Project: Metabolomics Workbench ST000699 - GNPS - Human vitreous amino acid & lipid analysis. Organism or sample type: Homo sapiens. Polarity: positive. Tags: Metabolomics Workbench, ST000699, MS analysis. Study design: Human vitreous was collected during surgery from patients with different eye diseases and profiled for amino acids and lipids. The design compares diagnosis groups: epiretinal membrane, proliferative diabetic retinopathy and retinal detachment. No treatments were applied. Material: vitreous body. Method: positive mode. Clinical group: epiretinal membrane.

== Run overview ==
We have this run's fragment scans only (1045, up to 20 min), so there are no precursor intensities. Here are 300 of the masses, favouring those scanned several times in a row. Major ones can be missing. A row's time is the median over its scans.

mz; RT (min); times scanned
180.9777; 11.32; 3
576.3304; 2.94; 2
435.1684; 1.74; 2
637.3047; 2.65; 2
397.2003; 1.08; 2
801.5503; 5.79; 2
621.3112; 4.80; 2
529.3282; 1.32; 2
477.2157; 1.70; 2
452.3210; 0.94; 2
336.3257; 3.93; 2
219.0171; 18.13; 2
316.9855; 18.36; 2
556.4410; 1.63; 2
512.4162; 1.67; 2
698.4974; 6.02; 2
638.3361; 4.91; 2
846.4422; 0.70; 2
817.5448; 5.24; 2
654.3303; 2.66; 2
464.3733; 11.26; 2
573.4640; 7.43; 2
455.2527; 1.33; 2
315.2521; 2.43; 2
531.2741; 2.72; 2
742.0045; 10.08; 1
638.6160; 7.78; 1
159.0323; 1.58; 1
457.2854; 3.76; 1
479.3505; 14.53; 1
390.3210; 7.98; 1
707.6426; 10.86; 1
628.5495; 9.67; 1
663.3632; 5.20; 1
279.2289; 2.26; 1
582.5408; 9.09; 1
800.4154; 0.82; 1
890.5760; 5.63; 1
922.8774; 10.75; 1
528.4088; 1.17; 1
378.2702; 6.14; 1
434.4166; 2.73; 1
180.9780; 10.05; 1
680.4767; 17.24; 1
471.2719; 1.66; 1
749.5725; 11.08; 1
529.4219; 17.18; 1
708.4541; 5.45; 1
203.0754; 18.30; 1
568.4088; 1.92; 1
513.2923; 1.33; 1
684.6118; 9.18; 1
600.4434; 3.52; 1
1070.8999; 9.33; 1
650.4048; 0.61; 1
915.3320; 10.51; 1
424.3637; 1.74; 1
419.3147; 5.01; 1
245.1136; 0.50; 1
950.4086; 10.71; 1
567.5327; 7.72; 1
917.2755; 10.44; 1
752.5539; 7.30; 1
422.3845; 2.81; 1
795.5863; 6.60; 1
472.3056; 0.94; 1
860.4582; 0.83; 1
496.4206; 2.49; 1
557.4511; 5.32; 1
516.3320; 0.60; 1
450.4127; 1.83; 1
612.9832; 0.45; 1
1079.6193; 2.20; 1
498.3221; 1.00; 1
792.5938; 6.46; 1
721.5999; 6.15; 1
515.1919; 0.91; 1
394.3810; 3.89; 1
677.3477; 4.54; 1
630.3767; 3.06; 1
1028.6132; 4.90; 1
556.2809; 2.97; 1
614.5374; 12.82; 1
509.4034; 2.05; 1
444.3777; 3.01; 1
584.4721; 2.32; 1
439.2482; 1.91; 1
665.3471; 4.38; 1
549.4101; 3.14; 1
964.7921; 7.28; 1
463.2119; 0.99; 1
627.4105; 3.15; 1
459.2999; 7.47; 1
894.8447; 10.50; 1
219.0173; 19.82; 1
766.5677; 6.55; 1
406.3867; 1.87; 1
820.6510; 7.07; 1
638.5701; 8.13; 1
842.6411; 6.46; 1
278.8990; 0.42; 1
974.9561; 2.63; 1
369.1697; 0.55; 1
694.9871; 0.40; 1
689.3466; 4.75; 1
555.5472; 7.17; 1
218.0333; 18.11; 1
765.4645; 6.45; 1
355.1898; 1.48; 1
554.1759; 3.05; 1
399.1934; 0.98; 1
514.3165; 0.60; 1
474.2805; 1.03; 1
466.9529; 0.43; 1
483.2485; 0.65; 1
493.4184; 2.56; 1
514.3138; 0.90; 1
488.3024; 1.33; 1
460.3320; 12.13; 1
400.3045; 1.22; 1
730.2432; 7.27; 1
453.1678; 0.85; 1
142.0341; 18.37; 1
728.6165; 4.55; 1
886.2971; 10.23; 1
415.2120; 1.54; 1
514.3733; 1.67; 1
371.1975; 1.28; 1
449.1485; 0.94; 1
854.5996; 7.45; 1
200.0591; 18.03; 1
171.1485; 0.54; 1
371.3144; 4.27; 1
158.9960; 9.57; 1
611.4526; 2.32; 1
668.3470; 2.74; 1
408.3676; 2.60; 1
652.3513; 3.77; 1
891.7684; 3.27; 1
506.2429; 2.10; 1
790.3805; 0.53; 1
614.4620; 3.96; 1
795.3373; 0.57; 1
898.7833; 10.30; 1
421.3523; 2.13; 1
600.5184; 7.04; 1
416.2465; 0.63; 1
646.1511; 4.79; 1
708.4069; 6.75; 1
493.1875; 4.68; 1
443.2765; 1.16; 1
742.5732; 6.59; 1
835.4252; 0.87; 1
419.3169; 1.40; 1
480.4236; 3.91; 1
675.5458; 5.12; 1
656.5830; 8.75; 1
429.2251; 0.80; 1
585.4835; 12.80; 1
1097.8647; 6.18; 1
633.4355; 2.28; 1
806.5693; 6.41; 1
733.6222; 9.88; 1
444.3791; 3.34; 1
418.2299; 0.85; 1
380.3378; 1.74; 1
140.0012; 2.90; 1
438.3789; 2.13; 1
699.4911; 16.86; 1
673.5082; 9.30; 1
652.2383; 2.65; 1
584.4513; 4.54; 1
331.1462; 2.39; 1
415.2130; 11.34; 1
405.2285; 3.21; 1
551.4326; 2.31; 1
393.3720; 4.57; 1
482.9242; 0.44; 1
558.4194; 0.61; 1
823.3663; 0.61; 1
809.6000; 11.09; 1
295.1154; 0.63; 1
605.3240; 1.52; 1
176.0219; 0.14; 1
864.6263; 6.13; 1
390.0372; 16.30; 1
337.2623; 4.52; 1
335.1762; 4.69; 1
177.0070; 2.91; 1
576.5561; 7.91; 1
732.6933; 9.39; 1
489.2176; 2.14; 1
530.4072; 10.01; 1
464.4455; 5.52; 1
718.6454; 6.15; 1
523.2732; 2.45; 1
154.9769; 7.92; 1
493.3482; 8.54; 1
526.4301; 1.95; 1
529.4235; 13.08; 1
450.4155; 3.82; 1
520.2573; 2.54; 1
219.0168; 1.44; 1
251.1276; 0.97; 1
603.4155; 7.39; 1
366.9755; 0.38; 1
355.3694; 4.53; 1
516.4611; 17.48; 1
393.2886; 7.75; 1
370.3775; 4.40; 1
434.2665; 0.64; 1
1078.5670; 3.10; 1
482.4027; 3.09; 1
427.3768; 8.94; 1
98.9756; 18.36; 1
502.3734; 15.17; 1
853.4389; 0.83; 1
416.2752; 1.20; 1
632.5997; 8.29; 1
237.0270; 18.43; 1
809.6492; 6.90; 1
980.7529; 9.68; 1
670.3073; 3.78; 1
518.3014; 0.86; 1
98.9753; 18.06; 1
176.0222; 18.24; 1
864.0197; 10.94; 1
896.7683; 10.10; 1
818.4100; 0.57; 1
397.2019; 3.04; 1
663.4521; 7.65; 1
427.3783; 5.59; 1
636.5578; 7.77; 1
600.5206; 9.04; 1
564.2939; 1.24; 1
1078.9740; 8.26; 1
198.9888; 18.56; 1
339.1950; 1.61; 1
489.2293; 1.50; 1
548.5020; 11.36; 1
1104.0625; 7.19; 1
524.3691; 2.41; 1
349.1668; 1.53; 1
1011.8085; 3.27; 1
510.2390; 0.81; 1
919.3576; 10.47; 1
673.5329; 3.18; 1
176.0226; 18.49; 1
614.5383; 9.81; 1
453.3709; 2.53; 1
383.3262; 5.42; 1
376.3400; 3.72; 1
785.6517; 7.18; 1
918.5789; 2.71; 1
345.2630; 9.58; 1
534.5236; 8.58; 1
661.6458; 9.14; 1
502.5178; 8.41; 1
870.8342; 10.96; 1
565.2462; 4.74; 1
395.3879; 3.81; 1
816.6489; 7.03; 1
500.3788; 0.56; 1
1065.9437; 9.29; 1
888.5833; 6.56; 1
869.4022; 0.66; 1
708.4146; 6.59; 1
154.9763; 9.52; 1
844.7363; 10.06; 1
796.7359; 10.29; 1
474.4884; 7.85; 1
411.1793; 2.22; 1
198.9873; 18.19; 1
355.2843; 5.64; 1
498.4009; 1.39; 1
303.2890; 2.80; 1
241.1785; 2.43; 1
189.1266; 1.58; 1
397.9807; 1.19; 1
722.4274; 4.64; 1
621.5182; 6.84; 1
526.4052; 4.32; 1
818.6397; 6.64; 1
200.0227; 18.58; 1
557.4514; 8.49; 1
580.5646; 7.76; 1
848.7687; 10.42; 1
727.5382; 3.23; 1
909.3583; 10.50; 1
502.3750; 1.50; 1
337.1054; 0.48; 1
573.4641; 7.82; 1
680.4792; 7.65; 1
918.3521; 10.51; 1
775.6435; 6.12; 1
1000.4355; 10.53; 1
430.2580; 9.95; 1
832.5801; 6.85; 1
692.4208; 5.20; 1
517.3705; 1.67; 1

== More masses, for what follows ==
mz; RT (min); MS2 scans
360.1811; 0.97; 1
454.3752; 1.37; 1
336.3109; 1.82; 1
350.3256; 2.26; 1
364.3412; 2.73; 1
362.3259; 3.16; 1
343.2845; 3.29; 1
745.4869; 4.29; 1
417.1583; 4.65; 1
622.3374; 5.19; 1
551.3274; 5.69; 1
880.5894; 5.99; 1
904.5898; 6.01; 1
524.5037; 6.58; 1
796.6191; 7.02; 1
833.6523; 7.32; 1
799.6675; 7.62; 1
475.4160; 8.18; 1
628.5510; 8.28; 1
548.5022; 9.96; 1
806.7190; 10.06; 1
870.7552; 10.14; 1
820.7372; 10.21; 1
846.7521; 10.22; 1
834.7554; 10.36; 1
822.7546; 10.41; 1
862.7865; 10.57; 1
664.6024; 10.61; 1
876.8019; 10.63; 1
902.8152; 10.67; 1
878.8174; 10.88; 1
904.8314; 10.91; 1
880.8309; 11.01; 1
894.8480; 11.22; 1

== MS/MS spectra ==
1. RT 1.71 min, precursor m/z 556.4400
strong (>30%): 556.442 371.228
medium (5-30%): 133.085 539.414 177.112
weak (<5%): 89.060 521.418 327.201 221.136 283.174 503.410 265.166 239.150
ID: [M+NH4]+ of C28H58O9; probably Octaethylene glycol monododecyl ether, CCCCCCCCCCCCOCCOCCOCCOCCOCCOCCOCCOCCO or a near isomer. Class: Organooxygen compounds.
Peak assignments: 89.060: C4H9O2+ | 133.085: C6H13O3+ | 177.112: C8H17O4+ | 283.174: C12H27O7+ | 327.201: C14H31O8+ | 371.228: C16H35O9+ (C12H27N lost) | 539.414: C28H59O9+ (NH3 lost) | 556.442: C28H62NO9+ (precursor)

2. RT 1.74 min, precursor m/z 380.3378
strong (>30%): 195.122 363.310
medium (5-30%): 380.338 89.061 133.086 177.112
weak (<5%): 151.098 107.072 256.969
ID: [M+NH4]+ of C20H42O5; probably 3,6,9,12-Tetraoxatetracosan-1-ol, CCCCCCCCCCCCOCCOCCOCCOCCO or a near isomer. Class: Organooxygen compounds.
Peak assignments: 195.122: C8H19O5+ (C12H27N lost) | 363.310: C20H43O5+ (NH3 lost) | 380.338: C20H46NO5+ (precursor)

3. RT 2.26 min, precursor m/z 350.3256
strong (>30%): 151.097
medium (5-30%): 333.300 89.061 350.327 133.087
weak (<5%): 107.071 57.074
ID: Tentatively 2-[2-(2-tridecoxyethoxy)ethoxy]ethanol, CCCCCCCCCCCCCOCCOCCOCCO or a related isomer (C19H40O4, [M+NH4]+). Class: Organooxygen compounds.
Peak assignments: 151.097: C6H15O4+ (C13H29N lost) | 333.300: C19H41O4+ (NH3 lost) | 350.327: C19H44NO4+ (precursor)

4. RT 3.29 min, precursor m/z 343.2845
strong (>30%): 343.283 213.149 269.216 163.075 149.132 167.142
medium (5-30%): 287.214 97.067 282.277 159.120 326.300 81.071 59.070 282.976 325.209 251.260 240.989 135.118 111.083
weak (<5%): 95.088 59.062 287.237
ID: Tentatively dibutyl dodecanedioate, CCCCOC(=O)CCCCCCCCCCC(=O)OCCCC or a related isomer (C20H38O4, [M+H]+).

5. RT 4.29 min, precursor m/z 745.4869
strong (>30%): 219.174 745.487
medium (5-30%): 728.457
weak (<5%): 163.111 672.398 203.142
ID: [M+NH4]+ of C44H61N3O6; best candidate, uncertain: CC(C)(C)c1cc(Cn2c(=O)n(Cc3cc(C(C)(C)C)c(O)c(C(C)(C)C)c3)c(=O)n(Cc3cc(C(C)(C)C)c(O)c(C(C)(C)C)c3)c2=O)ccc1O. Class: Benzene and substituted derivatives.
Candidates for C44H61N3O6 [M+NH4]+, with the chance of each: 67% CC(C)(C)c1cc(Cn2c(=O)n(Cc3cc(C(C)(C)C)c(O)c(C(C)(C)C)c3)c(=O)n(Cc3cc(C(C)(C)C)c(O)c(C(C)(C)C)c3)c2=O)ccc1O | 33% none of these
Peak assignments: 219.174: C15H23O+ | 745.487: C44H65N4O6+ (precursor)

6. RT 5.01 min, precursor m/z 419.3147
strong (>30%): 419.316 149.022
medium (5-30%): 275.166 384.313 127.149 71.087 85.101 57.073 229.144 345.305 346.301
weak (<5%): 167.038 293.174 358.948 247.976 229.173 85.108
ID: [M+H]+ of C26H42O4; probably Diisononyl phthalate, CC(C)CCCCCCOC(=O)c1ccccc1C(=O)OCCCCCCC(C)C or a near isomer. Class: Benzene and substituted derivatives.
Peak assignments: 85.101: C6H13+ | 127.149: C9H19+ | 149.022: C8H5O3+ | 229.144: C12H21O4+ (C14H22 lost) | 275.166: C17H23O3+ (C9H20O lost) | 293.174: C17H25O4+ (C9H18 lost) | 419.316: C26H43O4+ (precursor)

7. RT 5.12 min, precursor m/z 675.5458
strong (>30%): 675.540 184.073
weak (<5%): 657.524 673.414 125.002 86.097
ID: sphingomyelin; SM 32:1;O2; C37H75N2O6P; [M+H]+. Sum composition; the individual chains are not resolved.
Peak assignments: 184.073: C5H15NO4P+ | 675.540: C37H76N2O6P+ (precursor)

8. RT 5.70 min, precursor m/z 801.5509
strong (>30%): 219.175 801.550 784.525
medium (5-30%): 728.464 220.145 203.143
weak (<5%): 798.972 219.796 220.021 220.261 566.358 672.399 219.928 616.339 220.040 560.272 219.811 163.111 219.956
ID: [M+NH4]+ of C48H69N3O6; best candidate, uncertain: Irganox 3114, CC(C)(C)c1cc(Cn2c(=O)n(Cc3cc(C(C)(C)C)c(O)c(C(C)(C)C)c3)c(=O)n(Cc3cc(C(C)(C)C)c(O)c(C(C)(C)C)c3)c2=O)cc(C(C)(C)C)c1O. Class: Benzene and substituted derivatives.
Candidates for C48H69N3O6 [M+NH4]+, with the chance of each: 66% Irganox 3114, CC(C)(C)c1cc(Cn2c(=O)n(Cc3cc(C(C)(C)C)c(O)c(C(C)(C)C)c3)c(=O)n(Cc3cc(C(C)(C)C)c(O)c(C(C)(C)C)c3)c2=O)cc(C(C)(C)C)c1O | 34% none of these
Peak assignments: 203.143: C14H19O+ | 219.175: C15H23O+ | 220.145: C12H18N3O+ | 728.464: C44H62N3O6+ (C4H11N lost) | 784.525: C48H70N3O6+ (NH3 lost) | 801.550: C48H73N4O6+ (precursor)

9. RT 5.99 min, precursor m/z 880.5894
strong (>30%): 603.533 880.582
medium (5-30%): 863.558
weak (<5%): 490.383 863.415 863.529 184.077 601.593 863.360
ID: Level 3: PI 36:2 | C45H83O13P | [M+NH4]+. Sum composition; the individual chains are not resolved.
Peak assignments: 603.533: C39H71O4+ | 880.582: C45H87NO13P+ (precursor)

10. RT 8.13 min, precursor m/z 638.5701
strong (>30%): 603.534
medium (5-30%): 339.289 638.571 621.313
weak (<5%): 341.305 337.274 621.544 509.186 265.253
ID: Fragments are those of a diacylglycerol. Mass fits DG 18:1_18:1, C39H72O5, as [M+NH4]+.
Peak assignments: 339.289: C21H39O3+ | 341.305: C21H41O3+ | 603.534: C39H71O4+ (H2O + NH3 lost) | 638.571: C39H76NO5+ (precursor)

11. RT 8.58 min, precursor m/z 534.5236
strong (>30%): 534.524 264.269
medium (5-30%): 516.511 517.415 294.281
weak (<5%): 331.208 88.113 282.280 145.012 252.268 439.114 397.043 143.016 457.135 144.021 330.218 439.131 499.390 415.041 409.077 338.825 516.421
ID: Level 3: Cer 18:1;O2/17:0 | C35H69NO3 | [M+H-H2O]+. Double-bond positions are not determined.
Peak assignments: 252.268: C17H34N+ | 264.269: C18H34N+ | 282.280: C18H36NO+ | 294.281: C19H36NO+ | 516.511: C35H66NO+ (H2O lost) | 534.524: C35H68NO2+ (precursor)

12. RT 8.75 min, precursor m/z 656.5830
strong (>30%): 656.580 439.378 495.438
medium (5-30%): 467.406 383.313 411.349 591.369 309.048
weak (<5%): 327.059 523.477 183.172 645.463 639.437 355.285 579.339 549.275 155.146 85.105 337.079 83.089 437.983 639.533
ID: Level 3: TG 36:0 | C39H74O6 | [M+NH4]+. Sum composition; the individual chains are not resolved.
Peak assignments: 411.349: C25H47O4+ | 439.378: C27H51O4+ | 495.438: C31H59O4+ (C8H19NO2 lost) | 656.580: C39H78NO6+ (precursor)

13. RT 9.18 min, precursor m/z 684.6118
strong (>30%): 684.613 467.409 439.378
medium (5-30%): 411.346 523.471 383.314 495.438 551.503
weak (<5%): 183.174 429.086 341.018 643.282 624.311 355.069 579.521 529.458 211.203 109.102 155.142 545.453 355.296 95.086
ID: Level 3: TG 38:0 | C41H78O6 | [M+NH4]+. Sum composition; the individual chains are not resolved.
Peak assignments: 183.174: C12H23O+ | 383.314: C23H43O4+ | 411.346: C25H47O4+ | 439.378: C27H51O4+ | 467.409: C29H55O4+ | 495.438: C31H59O4+ (C10H23NO2 lost) | 523.471: C33H63O4+ (C8H19NO2 lost) | 551.503: C35H67O4+ (C6H15NO2 lost) | 684.613: C41H82NO6+ (precursor)

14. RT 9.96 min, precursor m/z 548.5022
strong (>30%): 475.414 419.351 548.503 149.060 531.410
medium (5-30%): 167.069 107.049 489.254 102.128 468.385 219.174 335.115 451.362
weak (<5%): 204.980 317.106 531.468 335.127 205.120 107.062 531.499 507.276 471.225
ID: [M+NH4]+ of C35H62O3; probably Irganox 1076, CCCCCCCCCCCCCCCCCCOC(=O)CCc1cc(C(C)(C)C)c(O)c(C(C)(C)C)c1 or a near isomer. Class: Fatty Acyls.
Candidates for C35H62O3 [M+NH4]+, with the chance of each: 37% Irganox 1076, CCCCCCCCCCCCCCCCCCOC(=O)CCc1cc(C(C)(C)C)c(O)c(C(C)(C)C)c1 | 3% octadecyl 3-(2,3-ditert-butyl-4-hydroxyphenyl)propanoate, CCCCCCCCCCCCCCCCCCOC(=O)CCc1ccc(O)c(C(C)(C)C)c1C(C)(C)C | 60% none of these
Peak assignments: 107.049: C7H7O+ | 149.060: C9H9O2+ | 219.174: C15H23O+ | 419.351: C27H47O3+ (C8H19N lost) | 475.414: C31H55O3+ (C4H11N lost) | 548.503: C35H66NO3+ (precursor)

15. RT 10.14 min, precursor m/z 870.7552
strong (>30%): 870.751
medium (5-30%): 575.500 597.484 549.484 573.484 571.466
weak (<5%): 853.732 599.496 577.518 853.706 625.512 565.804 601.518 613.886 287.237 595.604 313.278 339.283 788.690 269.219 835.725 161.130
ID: Level 3: TG 52:5 | C55H96O6 | [M+NH4]+. Sum composition; the individual chains are not resolved.
Peak assignments: 287.237: C20H31O+ | 575.500: C37H67O4+ | 577.518: C37H69O4+ | 595.604: C39H79O3+ | 597.484: C39H65O4+ | 601.518: C39H69O4+ | 788.690: C53H90NO3+ | 853.732: C55H97O6+ (NH3 lost) | 870.751: C55H100NO6+ (precursor)

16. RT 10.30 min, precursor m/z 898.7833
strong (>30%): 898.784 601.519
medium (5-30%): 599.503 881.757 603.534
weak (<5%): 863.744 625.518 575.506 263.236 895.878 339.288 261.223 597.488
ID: Lipid: TG 54:5 (C57H100O6, [M+NH4]+).
Peak assignments: 599.503: C39H67O4+ | 601.519: C39H69O4+ | 603.534: C39H71O4+ | 863.744: C57H99O5+ (H2O + NH3 lost) | 881.757: C57H101O6+ (NH3 lost) | 898.784: C57H104NO6+ (precursor)

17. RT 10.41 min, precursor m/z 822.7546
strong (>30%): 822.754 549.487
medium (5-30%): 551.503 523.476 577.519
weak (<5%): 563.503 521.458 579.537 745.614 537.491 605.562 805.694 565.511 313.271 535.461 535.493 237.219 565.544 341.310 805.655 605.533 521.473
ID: triacylglycerol; TG 48:1; C51H96O6; [M+NH4]+.
Peak assignments: 521.458: C33H61O4+ | 523.476: C33H63O4+ | 537.491: C34H65O4+ | 549.487: C35H65O4+ | 551.503: C35H67O4+ | 563.503: C36H67O4+ | 577.519: C37H69O4+ | 579.537: C37H71O4+ | 822.754: C51H100NO6+ (precursor)

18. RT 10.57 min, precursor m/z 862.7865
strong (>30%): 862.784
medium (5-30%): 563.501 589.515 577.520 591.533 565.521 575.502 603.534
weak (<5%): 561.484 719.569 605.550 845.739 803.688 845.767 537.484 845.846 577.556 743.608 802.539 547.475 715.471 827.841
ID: [M+NH4]+ of TG 51:2, C54H100O6 (rule-based lipid annotation).
Peak assignments: 563.501: C36H67O4+ | 565.521: C36H69O4+ | 575.502: C37H67O4+ | 577.520: C37H69O4+ | 591.533: C38H71O4+ | 603.534: C39H71O4+ | 605.550: C39H73O4+ | 845.767: C54H101O6+ (NH3 lost) | 862.784: C54H104NO6+ (precursor)

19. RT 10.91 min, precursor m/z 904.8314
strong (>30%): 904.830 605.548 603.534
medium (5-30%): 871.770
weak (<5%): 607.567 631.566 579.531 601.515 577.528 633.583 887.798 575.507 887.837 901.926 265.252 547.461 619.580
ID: Lipid: TG 54:2 (C57H106O6, [M+NH4]+).
Peak assignments: 579.531: C37H71O4+ | 603.534: C39H71O4+ | 605.548: C39H73O4+ | 607.567: C39H75O4+ | 631.566: C41H75O4+ | 904.830: C57H110NO6+ (precursor)

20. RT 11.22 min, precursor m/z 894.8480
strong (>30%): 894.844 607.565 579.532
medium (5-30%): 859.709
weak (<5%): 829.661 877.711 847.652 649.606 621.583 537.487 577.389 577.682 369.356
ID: Lipid: TG 53:0 (C56H108O6, [M+NH4]+). Sum composition; the individual chains are not resolved.
Peak assignments: 579.532: C37H71O4+ | 607.565: C39H75O4+ | 894.844: C56H112NO6+ (precursor)

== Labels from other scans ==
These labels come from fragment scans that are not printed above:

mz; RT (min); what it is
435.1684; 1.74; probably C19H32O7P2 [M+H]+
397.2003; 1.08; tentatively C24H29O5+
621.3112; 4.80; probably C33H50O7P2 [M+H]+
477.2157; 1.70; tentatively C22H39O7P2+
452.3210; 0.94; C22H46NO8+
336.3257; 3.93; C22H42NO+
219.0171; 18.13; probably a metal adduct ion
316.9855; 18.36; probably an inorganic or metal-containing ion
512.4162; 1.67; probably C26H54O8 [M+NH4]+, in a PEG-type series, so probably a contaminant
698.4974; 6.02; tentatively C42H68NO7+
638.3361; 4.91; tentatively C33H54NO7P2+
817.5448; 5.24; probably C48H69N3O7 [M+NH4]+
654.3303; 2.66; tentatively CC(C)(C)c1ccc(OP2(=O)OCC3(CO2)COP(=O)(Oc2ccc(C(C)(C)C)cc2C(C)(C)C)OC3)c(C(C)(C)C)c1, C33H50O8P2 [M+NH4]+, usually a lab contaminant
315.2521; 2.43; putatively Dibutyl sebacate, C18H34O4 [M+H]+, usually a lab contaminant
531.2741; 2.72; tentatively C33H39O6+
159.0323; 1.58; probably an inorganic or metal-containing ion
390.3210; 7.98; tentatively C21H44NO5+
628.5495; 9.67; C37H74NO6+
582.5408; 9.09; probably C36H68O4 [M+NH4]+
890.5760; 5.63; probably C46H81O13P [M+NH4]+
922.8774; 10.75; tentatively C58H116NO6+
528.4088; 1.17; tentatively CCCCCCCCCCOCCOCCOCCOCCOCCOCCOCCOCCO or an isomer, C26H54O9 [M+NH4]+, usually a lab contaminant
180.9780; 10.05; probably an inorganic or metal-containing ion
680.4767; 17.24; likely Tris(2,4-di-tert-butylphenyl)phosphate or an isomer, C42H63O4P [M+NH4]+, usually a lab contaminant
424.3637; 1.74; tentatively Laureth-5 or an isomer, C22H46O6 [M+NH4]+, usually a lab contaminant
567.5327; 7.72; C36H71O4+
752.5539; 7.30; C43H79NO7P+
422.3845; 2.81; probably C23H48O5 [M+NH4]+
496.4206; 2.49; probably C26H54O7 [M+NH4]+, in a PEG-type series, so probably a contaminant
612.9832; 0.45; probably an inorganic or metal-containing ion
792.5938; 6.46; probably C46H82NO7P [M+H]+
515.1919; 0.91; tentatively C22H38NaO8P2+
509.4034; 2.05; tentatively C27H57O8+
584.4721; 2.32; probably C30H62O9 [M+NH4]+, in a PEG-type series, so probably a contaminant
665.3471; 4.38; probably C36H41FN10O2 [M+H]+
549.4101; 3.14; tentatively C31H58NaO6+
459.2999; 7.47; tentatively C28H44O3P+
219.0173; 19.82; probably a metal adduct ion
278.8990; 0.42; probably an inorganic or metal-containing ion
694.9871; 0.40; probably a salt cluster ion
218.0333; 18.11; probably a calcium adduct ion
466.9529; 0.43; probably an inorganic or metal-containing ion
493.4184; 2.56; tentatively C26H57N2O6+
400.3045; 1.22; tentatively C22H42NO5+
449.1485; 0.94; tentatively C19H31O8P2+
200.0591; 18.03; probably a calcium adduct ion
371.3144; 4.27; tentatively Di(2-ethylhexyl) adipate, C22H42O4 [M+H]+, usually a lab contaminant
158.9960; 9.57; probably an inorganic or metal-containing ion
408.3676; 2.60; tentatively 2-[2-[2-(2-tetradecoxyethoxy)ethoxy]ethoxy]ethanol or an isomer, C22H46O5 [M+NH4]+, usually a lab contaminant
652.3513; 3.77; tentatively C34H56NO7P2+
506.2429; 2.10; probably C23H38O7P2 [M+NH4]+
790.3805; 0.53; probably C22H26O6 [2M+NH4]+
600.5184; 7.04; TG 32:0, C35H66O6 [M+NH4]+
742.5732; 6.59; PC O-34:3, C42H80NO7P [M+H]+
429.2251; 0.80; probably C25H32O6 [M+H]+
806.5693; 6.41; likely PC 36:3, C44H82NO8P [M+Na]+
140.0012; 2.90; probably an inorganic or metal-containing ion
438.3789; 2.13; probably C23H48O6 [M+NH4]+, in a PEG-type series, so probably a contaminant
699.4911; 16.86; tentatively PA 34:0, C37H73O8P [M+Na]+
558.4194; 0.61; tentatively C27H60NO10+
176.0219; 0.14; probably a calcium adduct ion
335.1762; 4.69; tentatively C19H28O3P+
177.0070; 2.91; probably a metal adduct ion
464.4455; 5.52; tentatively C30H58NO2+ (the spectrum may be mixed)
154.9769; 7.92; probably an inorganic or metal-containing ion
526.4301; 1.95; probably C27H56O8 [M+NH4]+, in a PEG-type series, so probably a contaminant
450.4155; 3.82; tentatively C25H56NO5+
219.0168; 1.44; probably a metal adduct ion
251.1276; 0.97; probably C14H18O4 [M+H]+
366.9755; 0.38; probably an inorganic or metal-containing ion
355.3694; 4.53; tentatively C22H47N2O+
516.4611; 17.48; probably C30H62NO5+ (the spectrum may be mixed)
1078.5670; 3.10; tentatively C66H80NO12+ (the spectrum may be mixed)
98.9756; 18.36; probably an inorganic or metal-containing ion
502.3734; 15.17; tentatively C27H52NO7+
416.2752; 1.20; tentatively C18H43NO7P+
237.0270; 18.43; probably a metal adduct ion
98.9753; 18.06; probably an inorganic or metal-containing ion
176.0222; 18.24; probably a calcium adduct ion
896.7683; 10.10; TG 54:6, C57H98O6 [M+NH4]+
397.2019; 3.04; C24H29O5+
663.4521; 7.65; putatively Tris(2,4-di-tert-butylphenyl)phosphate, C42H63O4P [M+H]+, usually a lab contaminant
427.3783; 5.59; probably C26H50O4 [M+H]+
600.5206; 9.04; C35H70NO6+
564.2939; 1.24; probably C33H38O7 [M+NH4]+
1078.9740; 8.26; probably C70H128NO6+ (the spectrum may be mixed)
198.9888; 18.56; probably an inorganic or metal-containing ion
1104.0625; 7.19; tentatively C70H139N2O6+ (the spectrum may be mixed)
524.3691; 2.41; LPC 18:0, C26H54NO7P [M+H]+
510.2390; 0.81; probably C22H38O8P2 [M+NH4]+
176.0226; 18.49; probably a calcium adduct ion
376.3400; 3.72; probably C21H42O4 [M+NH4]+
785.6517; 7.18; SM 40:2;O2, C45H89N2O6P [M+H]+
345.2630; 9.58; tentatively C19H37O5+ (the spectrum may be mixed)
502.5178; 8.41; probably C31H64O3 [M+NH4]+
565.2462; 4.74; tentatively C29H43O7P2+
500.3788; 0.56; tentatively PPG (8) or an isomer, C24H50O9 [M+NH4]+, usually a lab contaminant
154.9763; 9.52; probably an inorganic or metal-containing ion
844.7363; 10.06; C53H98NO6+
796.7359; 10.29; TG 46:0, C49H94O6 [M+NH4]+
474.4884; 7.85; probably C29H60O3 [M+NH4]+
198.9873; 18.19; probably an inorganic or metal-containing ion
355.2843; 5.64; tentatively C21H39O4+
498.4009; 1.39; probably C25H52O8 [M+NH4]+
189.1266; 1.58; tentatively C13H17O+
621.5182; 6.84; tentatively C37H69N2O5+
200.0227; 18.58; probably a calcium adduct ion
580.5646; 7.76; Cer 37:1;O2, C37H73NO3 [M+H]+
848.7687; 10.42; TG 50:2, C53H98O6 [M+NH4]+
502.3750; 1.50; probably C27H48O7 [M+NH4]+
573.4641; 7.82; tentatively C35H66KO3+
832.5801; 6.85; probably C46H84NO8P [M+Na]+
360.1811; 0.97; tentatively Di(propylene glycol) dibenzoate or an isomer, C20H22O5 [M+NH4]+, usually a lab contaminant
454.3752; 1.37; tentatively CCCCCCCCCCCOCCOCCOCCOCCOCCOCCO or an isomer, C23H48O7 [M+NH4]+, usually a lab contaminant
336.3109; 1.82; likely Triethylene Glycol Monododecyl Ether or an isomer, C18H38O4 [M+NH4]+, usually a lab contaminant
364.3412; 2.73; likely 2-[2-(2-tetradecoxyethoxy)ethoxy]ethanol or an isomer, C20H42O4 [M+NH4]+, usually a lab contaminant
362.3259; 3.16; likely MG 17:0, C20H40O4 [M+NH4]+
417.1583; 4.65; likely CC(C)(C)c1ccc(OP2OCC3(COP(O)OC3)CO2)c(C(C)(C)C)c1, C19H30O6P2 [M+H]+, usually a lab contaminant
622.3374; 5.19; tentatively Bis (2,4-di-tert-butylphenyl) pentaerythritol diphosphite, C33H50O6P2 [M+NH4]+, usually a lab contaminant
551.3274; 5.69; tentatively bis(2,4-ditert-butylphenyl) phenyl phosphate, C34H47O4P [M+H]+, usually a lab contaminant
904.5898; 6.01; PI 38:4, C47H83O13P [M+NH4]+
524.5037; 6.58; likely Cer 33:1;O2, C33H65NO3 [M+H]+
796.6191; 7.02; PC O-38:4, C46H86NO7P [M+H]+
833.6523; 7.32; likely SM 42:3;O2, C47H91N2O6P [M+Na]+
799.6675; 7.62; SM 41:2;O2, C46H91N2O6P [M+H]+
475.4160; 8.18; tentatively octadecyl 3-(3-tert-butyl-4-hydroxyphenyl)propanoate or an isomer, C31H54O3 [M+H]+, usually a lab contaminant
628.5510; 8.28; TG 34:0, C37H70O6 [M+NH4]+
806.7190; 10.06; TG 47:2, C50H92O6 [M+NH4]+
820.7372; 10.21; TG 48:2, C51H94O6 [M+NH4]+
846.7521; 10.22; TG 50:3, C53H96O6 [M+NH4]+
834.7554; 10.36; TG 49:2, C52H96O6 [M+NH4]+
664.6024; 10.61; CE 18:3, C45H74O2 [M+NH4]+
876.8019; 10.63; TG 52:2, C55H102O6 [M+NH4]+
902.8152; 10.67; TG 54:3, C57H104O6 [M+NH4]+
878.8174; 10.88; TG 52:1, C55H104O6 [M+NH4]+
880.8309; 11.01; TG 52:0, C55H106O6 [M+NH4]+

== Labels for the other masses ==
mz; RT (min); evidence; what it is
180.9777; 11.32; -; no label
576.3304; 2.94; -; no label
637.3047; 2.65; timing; probably [M+H]+ of the molecule that gives 654.3303 (C33H50O8P2), usually a lab contaminant
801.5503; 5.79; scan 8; tentatively Irganox 3114, C48H69N3O6 [M+NH4]+, usually a lab contaminant
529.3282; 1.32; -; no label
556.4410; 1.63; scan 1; likely Octaethylene glycol monododecyl ether or an isomer, C28H58O9 [M+NH4]+, usually a lab contaminant
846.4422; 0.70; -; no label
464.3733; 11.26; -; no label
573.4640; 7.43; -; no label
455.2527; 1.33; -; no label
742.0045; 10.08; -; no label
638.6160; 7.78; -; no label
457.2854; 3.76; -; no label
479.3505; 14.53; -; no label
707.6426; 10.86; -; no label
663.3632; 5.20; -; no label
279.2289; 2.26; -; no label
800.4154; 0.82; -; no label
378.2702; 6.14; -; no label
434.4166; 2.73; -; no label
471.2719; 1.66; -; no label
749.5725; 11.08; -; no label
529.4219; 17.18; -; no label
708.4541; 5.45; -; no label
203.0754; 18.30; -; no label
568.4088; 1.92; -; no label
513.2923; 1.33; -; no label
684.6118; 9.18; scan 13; TG 38:0, C41H78O6 [M+NH4]+
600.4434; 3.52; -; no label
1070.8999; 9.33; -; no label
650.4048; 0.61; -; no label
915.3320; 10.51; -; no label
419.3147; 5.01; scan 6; likely Diisononyl phthalate or an isomer, C26H42O4 [M+H]+, usually a lab contaminant
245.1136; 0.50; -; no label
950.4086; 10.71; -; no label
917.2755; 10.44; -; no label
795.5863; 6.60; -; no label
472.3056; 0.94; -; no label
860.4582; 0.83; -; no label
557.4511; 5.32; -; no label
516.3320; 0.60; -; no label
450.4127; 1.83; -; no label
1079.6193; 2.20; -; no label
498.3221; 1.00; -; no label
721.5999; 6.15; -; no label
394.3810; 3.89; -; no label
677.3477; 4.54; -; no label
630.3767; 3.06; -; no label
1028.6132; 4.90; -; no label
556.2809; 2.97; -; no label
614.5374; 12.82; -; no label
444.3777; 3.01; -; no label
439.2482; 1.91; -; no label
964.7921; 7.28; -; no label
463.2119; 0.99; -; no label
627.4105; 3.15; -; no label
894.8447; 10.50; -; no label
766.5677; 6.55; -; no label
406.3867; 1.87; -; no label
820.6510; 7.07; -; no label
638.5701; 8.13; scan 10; DG 18:1_18:1, C39H72O5 [M+NH4]+
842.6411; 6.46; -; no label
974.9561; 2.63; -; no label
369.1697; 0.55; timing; probably [M+H-H2O]+ of the molecule that gives 790.3805 (C22H26O6)
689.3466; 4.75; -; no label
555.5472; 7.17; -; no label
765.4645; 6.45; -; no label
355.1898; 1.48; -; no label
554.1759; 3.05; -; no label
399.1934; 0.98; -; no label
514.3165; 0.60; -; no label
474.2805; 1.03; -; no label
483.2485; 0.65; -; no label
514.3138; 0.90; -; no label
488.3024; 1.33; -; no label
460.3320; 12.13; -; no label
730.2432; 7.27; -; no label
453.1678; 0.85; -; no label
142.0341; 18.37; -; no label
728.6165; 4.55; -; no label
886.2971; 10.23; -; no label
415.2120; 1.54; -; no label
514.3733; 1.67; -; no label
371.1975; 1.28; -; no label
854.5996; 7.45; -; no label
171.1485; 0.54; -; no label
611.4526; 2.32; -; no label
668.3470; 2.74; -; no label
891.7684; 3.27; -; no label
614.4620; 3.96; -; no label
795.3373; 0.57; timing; probably [2M+Na]+ of the molecule that gives 790.3805 (C22H26O6)
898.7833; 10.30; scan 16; TG 54:5, C57H100O6 [M+NH4]+
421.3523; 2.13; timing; probably [M+H]+ of the molecule that gives 438.3789 (C23H48O6), in a PEG-type series, so probably a contaminant
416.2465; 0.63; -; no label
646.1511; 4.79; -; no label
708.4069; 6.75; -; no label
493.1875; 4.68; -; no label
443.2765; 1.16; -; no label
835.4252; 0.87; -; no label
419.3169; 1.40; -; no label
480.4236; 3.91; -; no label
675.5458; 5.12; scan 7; SM 32:1;O2, C37H75N2O6P [M+H]+
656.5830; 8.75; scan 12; TG 36:0, C39H74O6 [M+NH4]+
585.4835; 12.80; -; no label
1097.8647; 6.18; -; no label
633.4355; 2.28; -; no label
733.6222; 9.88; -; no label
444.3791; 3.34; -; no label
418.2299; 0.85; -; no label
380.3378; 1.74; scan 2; likely 3,6,9,12-Tetraoxatetracosan-1-ol or an isomer, C20H42O5 [M+NH4]+, usually a lab contaminant
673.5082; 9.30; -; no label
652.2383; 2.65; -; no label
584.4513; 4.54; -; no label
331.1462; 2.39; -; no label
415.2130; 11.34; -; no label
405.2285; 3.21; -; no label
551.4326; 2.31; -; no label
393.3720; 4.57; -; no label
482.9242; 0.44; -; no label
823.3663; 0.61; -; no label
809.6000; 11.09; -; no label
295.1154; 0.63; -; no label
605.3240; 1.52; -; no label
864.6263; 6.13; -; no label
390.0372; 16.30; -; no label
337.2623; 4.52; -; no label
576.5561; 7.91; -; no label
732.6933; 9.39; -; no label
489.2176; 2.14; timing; probably [M+H]+ of the molecule that gives 506.2429 (C23H38O7P2)
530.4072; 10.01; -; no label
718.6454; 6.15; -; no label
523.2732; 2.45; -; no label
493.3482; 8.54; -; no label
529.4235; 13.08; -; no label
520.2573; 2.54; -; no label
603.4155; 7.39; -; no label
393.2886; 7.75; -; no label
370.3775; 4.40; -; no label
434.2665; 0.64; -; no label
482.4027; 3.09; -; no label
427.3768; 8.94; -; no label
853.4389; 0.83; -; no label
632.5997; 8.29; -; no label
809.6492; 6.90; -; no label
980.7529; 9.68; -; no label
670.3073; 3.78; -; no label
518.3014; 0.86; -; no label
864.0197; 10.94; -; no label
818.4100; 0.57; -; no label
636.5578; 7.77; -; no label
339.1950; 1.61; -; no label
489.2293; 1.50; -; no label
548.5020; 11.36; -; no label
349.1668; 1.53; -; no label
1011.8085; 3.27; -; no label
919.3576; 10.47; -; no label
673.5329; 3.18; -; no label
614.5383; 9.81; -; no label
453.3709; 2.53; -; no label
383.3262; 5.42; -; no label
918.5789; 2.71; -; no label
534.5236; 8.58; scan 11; Cer 18:1;O2/17:0, C35H69NO3 [M+H-H2O]+
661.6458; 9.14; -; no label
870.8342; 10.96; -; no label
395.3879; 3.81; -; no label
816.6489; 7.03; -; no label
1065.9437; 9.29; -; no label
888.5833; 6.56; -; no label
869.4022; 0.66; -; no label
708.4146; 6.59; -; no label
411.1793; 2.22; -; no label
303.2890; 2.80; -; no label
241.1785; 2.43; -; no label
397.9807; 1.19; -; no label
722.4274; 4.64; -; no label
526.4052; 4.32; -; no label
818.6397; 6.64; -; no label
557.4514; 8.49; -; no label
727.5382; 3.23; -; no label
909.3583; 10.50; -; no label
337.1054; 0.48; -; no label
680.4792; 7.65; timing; probably [M+NH4]+ of the molecule that gives 663.4521 (putatively Tris(2,4-di-tert-butylphenyl)phosphate), usually a lab contaminant
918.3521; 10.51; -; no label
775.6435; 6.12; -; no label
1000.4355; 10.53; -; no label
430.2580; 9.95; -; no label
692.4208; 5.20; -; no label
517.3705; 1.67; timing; probably [M+Na]+ of the molecule that gives 512.4162 (C26H54O8), in a PEG-type series, so probably a contaminant
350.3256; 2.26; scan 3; tentatively 2-[2-(2-tridecoxyethoxy)ethoxy]ethanol or an isomer, C19H40O4 [M+NH4]+, usually a lab contaminant
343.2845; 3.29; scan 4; tentatively dibutyl dodecanedioate or an isomer, C20H38O4 [M+H]+, usually a lab contaminant
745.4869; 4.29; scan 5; tentatively CC(C)(C)c1cc(Cn2c(=O)n(Cc3cc(C(C)(C)C)c(O)c(C(C)(C)C)c3)c(=O)n(Cc3cc(C(C)(C)C)c(O)c(C(C)(C)C)c3)c2=O)ccc1O, C44H61N3O6 [M+NH4]+, usually a lab contaminant
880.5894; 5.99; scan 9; PI 36:2, C45H83O13P [M+NH4]+
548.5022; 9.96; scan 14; likely Irganox 1076 or an isomer, C35H62O3 [M+NH4]+, usually a lab contaminant
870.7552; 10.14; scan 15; TG 52:5, C55H96O6 [M+NH4]+
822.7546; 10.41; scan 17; TG 48:1, C51H96O6 [M+NH4]+
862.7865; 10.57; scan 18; TG 51:2, C54H100O6 [M+NH4]+
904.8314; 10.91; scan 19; TG 54:2, C57H106O6 [M+NH4]+
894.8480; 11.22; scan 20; TG 53:0, C56H108O6 [M+NH4]+

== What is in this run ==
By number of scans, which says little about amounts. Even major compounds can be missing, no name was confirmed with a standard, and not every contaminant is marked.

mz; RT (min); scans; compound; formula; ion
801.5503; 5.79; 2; tentatively Irganox 3114, usually a lab contaminant; C48H69N3O6; [M+NH4]+
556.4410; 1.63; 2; likely Octaethylene glycol monododecyl ether or an isomer, usually a lab contaminant; C28H58O9; [M+NH4]+
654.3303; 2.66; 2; tentatively CC(C)(C)c1ccc(OP2(=O)OCC3(CO2)COP(=O)(Oc2ccc(C(C)(C)C)cc2C(C)(C)C)OC3)c(C(C)(C)C)c1, usually a lab contaminant; C33H50O8P2; [M+NH4]+
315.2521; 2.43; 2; putatively Dibutyl sebacate, usually a lab contaminant; C18H34O4; [M+H]+
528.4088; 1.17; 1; tentatively CCCCCCCCCCOCCOCCOCCOCCOCCOCCOCCOCCO or an isomer, usually a lab contaminant; C26H54O9; [M+NH4]+
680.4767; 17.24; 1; likely Tris(2,4-di-tert-butylphenyl)phosphate or an isomer, usually a lab contaminant; C42H63O4P; [M+NH4]+
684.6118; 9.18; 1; TG 38:0; C41H78O6; [M+NH4]+
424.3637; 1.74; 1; tentatively Laureth-5 or an isomer, usually a lab contaminant; C22H46O6; [M+NH4]+
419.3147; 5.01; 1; likely Diisononyl phthalate or an isomer, usually a lab contaminant; C26H42O4; [M+H]+
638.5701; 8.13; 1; DG 18:1_18:1; C39H72O5; [M+NH4]+
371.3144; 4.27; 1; tentatively Di(2-ethylhexyl) adipate, usually a lab contaminant; C22H42O4; [M+H]+
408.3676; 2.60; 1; tentatively 2-[2-[2-(2-tetradecoxyethoxy)ethoxy]ethoxy]ethanol or an isomer, usually a lab contaminant; C22H46O5; [M+NH4]+
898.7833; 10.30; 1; TG 54:5; C57H100O6; [M+NH4]+
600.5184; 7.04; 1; TG 32:0; C35H66O6; [M+NH4]+
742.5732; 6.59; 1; PC O-34:3; C42H80NO7P; [M+H]+
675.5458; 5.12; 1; SM 32:1;O2; C37H75N2O6P; [M+H]+
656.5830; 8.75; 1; TG 36:0; C39H74O6; [M+NH4]+
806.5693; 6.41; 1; likely PC 36:3; C44H82NO8P; [M+Na]+
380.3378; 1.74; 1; likely 3,6,9,12-Tetraoxatetracosan-1-ol or an isomer, usually a lab contaminant; C20H42O5; [M+NH4]+
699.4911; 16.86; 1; tentatively PA 34:0; C37H73O8P; [M+Na]+
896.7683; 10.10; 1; TG 54:6; C57H98O6; [M+NH4]+
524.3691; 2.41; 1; LPC 18:0; C26H54NO7P; [M+H]+
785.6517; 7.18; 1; SM 40:2;O2; C45H89N2O6P; [M+H]+
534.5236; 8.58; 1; Cer 18:1;O2/17:0; C35H69NO3; [M+H-H2O]+
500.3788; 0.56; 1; tentatively PPG (8) or an isomer, usually a lab contaminant; C24H50O9; [M+NH4]+
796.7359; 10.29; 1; TG 46:0; C49H94O6; [M+NH4]+
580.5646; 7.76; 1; Cer 37:1;O2; C37H73NO3; [M+H]+
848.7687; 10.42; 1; TG 50:2; C53H98O6; [M+NH4]+
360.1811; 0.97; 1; tentatively Di(propylene glycol) dibenzoate or an isomer, usually a lab contaminant; C20H22O5; [M+NH4]+
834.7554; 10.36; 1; TG 49:2; C52H96O6; [M+NH4]+
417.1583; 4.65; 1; likely CC(C)(C)c1ccc(OP2OCC3(COP(O)OC3)CO2)c(C(C)(C)C)c1, usually a lab contaminant; C19H30O6P2; [M+H]+
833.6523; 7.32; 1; likely SM 42:3;O2; C47H91N2O6P; [M+Na]+
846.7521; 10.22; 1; TG 50:3; C53H96O6; [M+NH4]+
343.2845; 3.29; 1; tentatively dibutyl dodecanedioate or an isomer, usually a lab contaminant; C20H38O4; [M+H]+
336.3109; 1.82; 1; likely Triethylene Glycol Monododecyl Ether or an isomer, usually a lab contaminant; C18H38O4; [M+NH4]+
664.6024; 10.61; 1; CE 18:3; C45H74O2; [M+NH4]+
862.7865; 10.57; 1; TG 51:2; C54H100O6; [M+NH4]+
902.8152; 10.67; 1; TG 54:3; C57H104O6; [M+NH4]+
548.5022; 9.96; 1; likely Irganox 1076 or an isomer, usually a lab contaminant; C35H62O3; [M+NH4]+
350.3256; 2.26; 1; tentatively 2-[2-(2-tridecoxyethoxy)ethoxy]ethanol or an isomer, usually a lab contaminant; C19H40O4; [M+NH4]+
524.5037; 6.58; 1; likely Cer 33:1;O2; C33H65NO3; [M+H]+
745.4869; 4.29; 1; tentatively CC(C)(C)c1cc(Cn2c(=O)n(Cc3cc(C(C)(C)C)c(O)c(C(C)(C)C)c3)c(=O)n(Cc3cc(C(C)(C)C)c(O)c(C(C)(C)C)c3)c2=O)ccc1O, usually a lab contaminant; C44H61N3O6; [M+NH4]+
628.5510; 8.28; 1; TG 34:0; C37H70O6; [M+NH4]+
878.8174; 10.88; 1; TG 52:1; C55H104O6; [M+NH4]+
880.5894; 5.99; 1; PI 36:2; C45H83O13P; [M+NH4]+
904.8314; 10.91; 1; TG 54:2; C57H106O6; [M+NH4]+
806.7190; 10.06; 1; TG 47:2; C50H92O6; [M+NH4]+
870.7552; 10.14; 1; TG 52:5; C55H96O6; [M+NH4]+
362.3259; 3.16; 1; likely MG 17:0; C20H40O4; [M+NH4]+
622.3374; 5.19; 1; tentatively Bis (2,4-di-tert-butylphenyl) pentaerythritol diphosphite, usually a lab contaminant; C33H50O6P2; [M+NH4]+
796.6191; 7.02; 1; PC O-38:4; C46H86NO7P; [M+H]+
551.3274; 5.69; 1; tentatively bis(2,4-ditert-butylphenyl) phenyl phosphate, usually a lab contaminant; C34H47O4P; [M+H]+
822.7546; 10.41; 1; TG 48:1; C51H96O6; [M+NH4]+
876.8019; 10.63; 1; TG 52:2; C55H102O6; [M+NH4]+
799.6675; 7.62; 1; SM 41:2;O2; C46H91N2O6P; [M+H]+
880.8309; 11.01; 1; TG 52:0; C55H106O6; [M+NH4]+
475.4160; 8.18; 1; tentatively octadecyl 3-(3-tert-butyl-4-hydroxyphenyl)propanoate or an isomer, usually a lab contaminant; C31H54O3; [M+H]+
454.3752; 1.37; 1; tentatively CCCCCCCCCCCOCCOCCOCCOCCOCCOCCO or an isomer, usually a lab contaminant; C23H48O7; [M+NH4]+
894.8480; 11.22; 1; TG 53:0; C56H108O6; [M+NH4]+
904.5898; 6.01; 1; PI 38:4; C47H83O13P; [M+NH4]+
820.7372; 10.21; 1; TG 48:2; C51H94O6; [M+NH4]+
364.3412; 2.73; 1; likely 2-[2-(2-tetradecoxyethoxy)ethoxy]ethanol or an isomer, usually a lab contaminant; C20H42O4; [M+NH4]+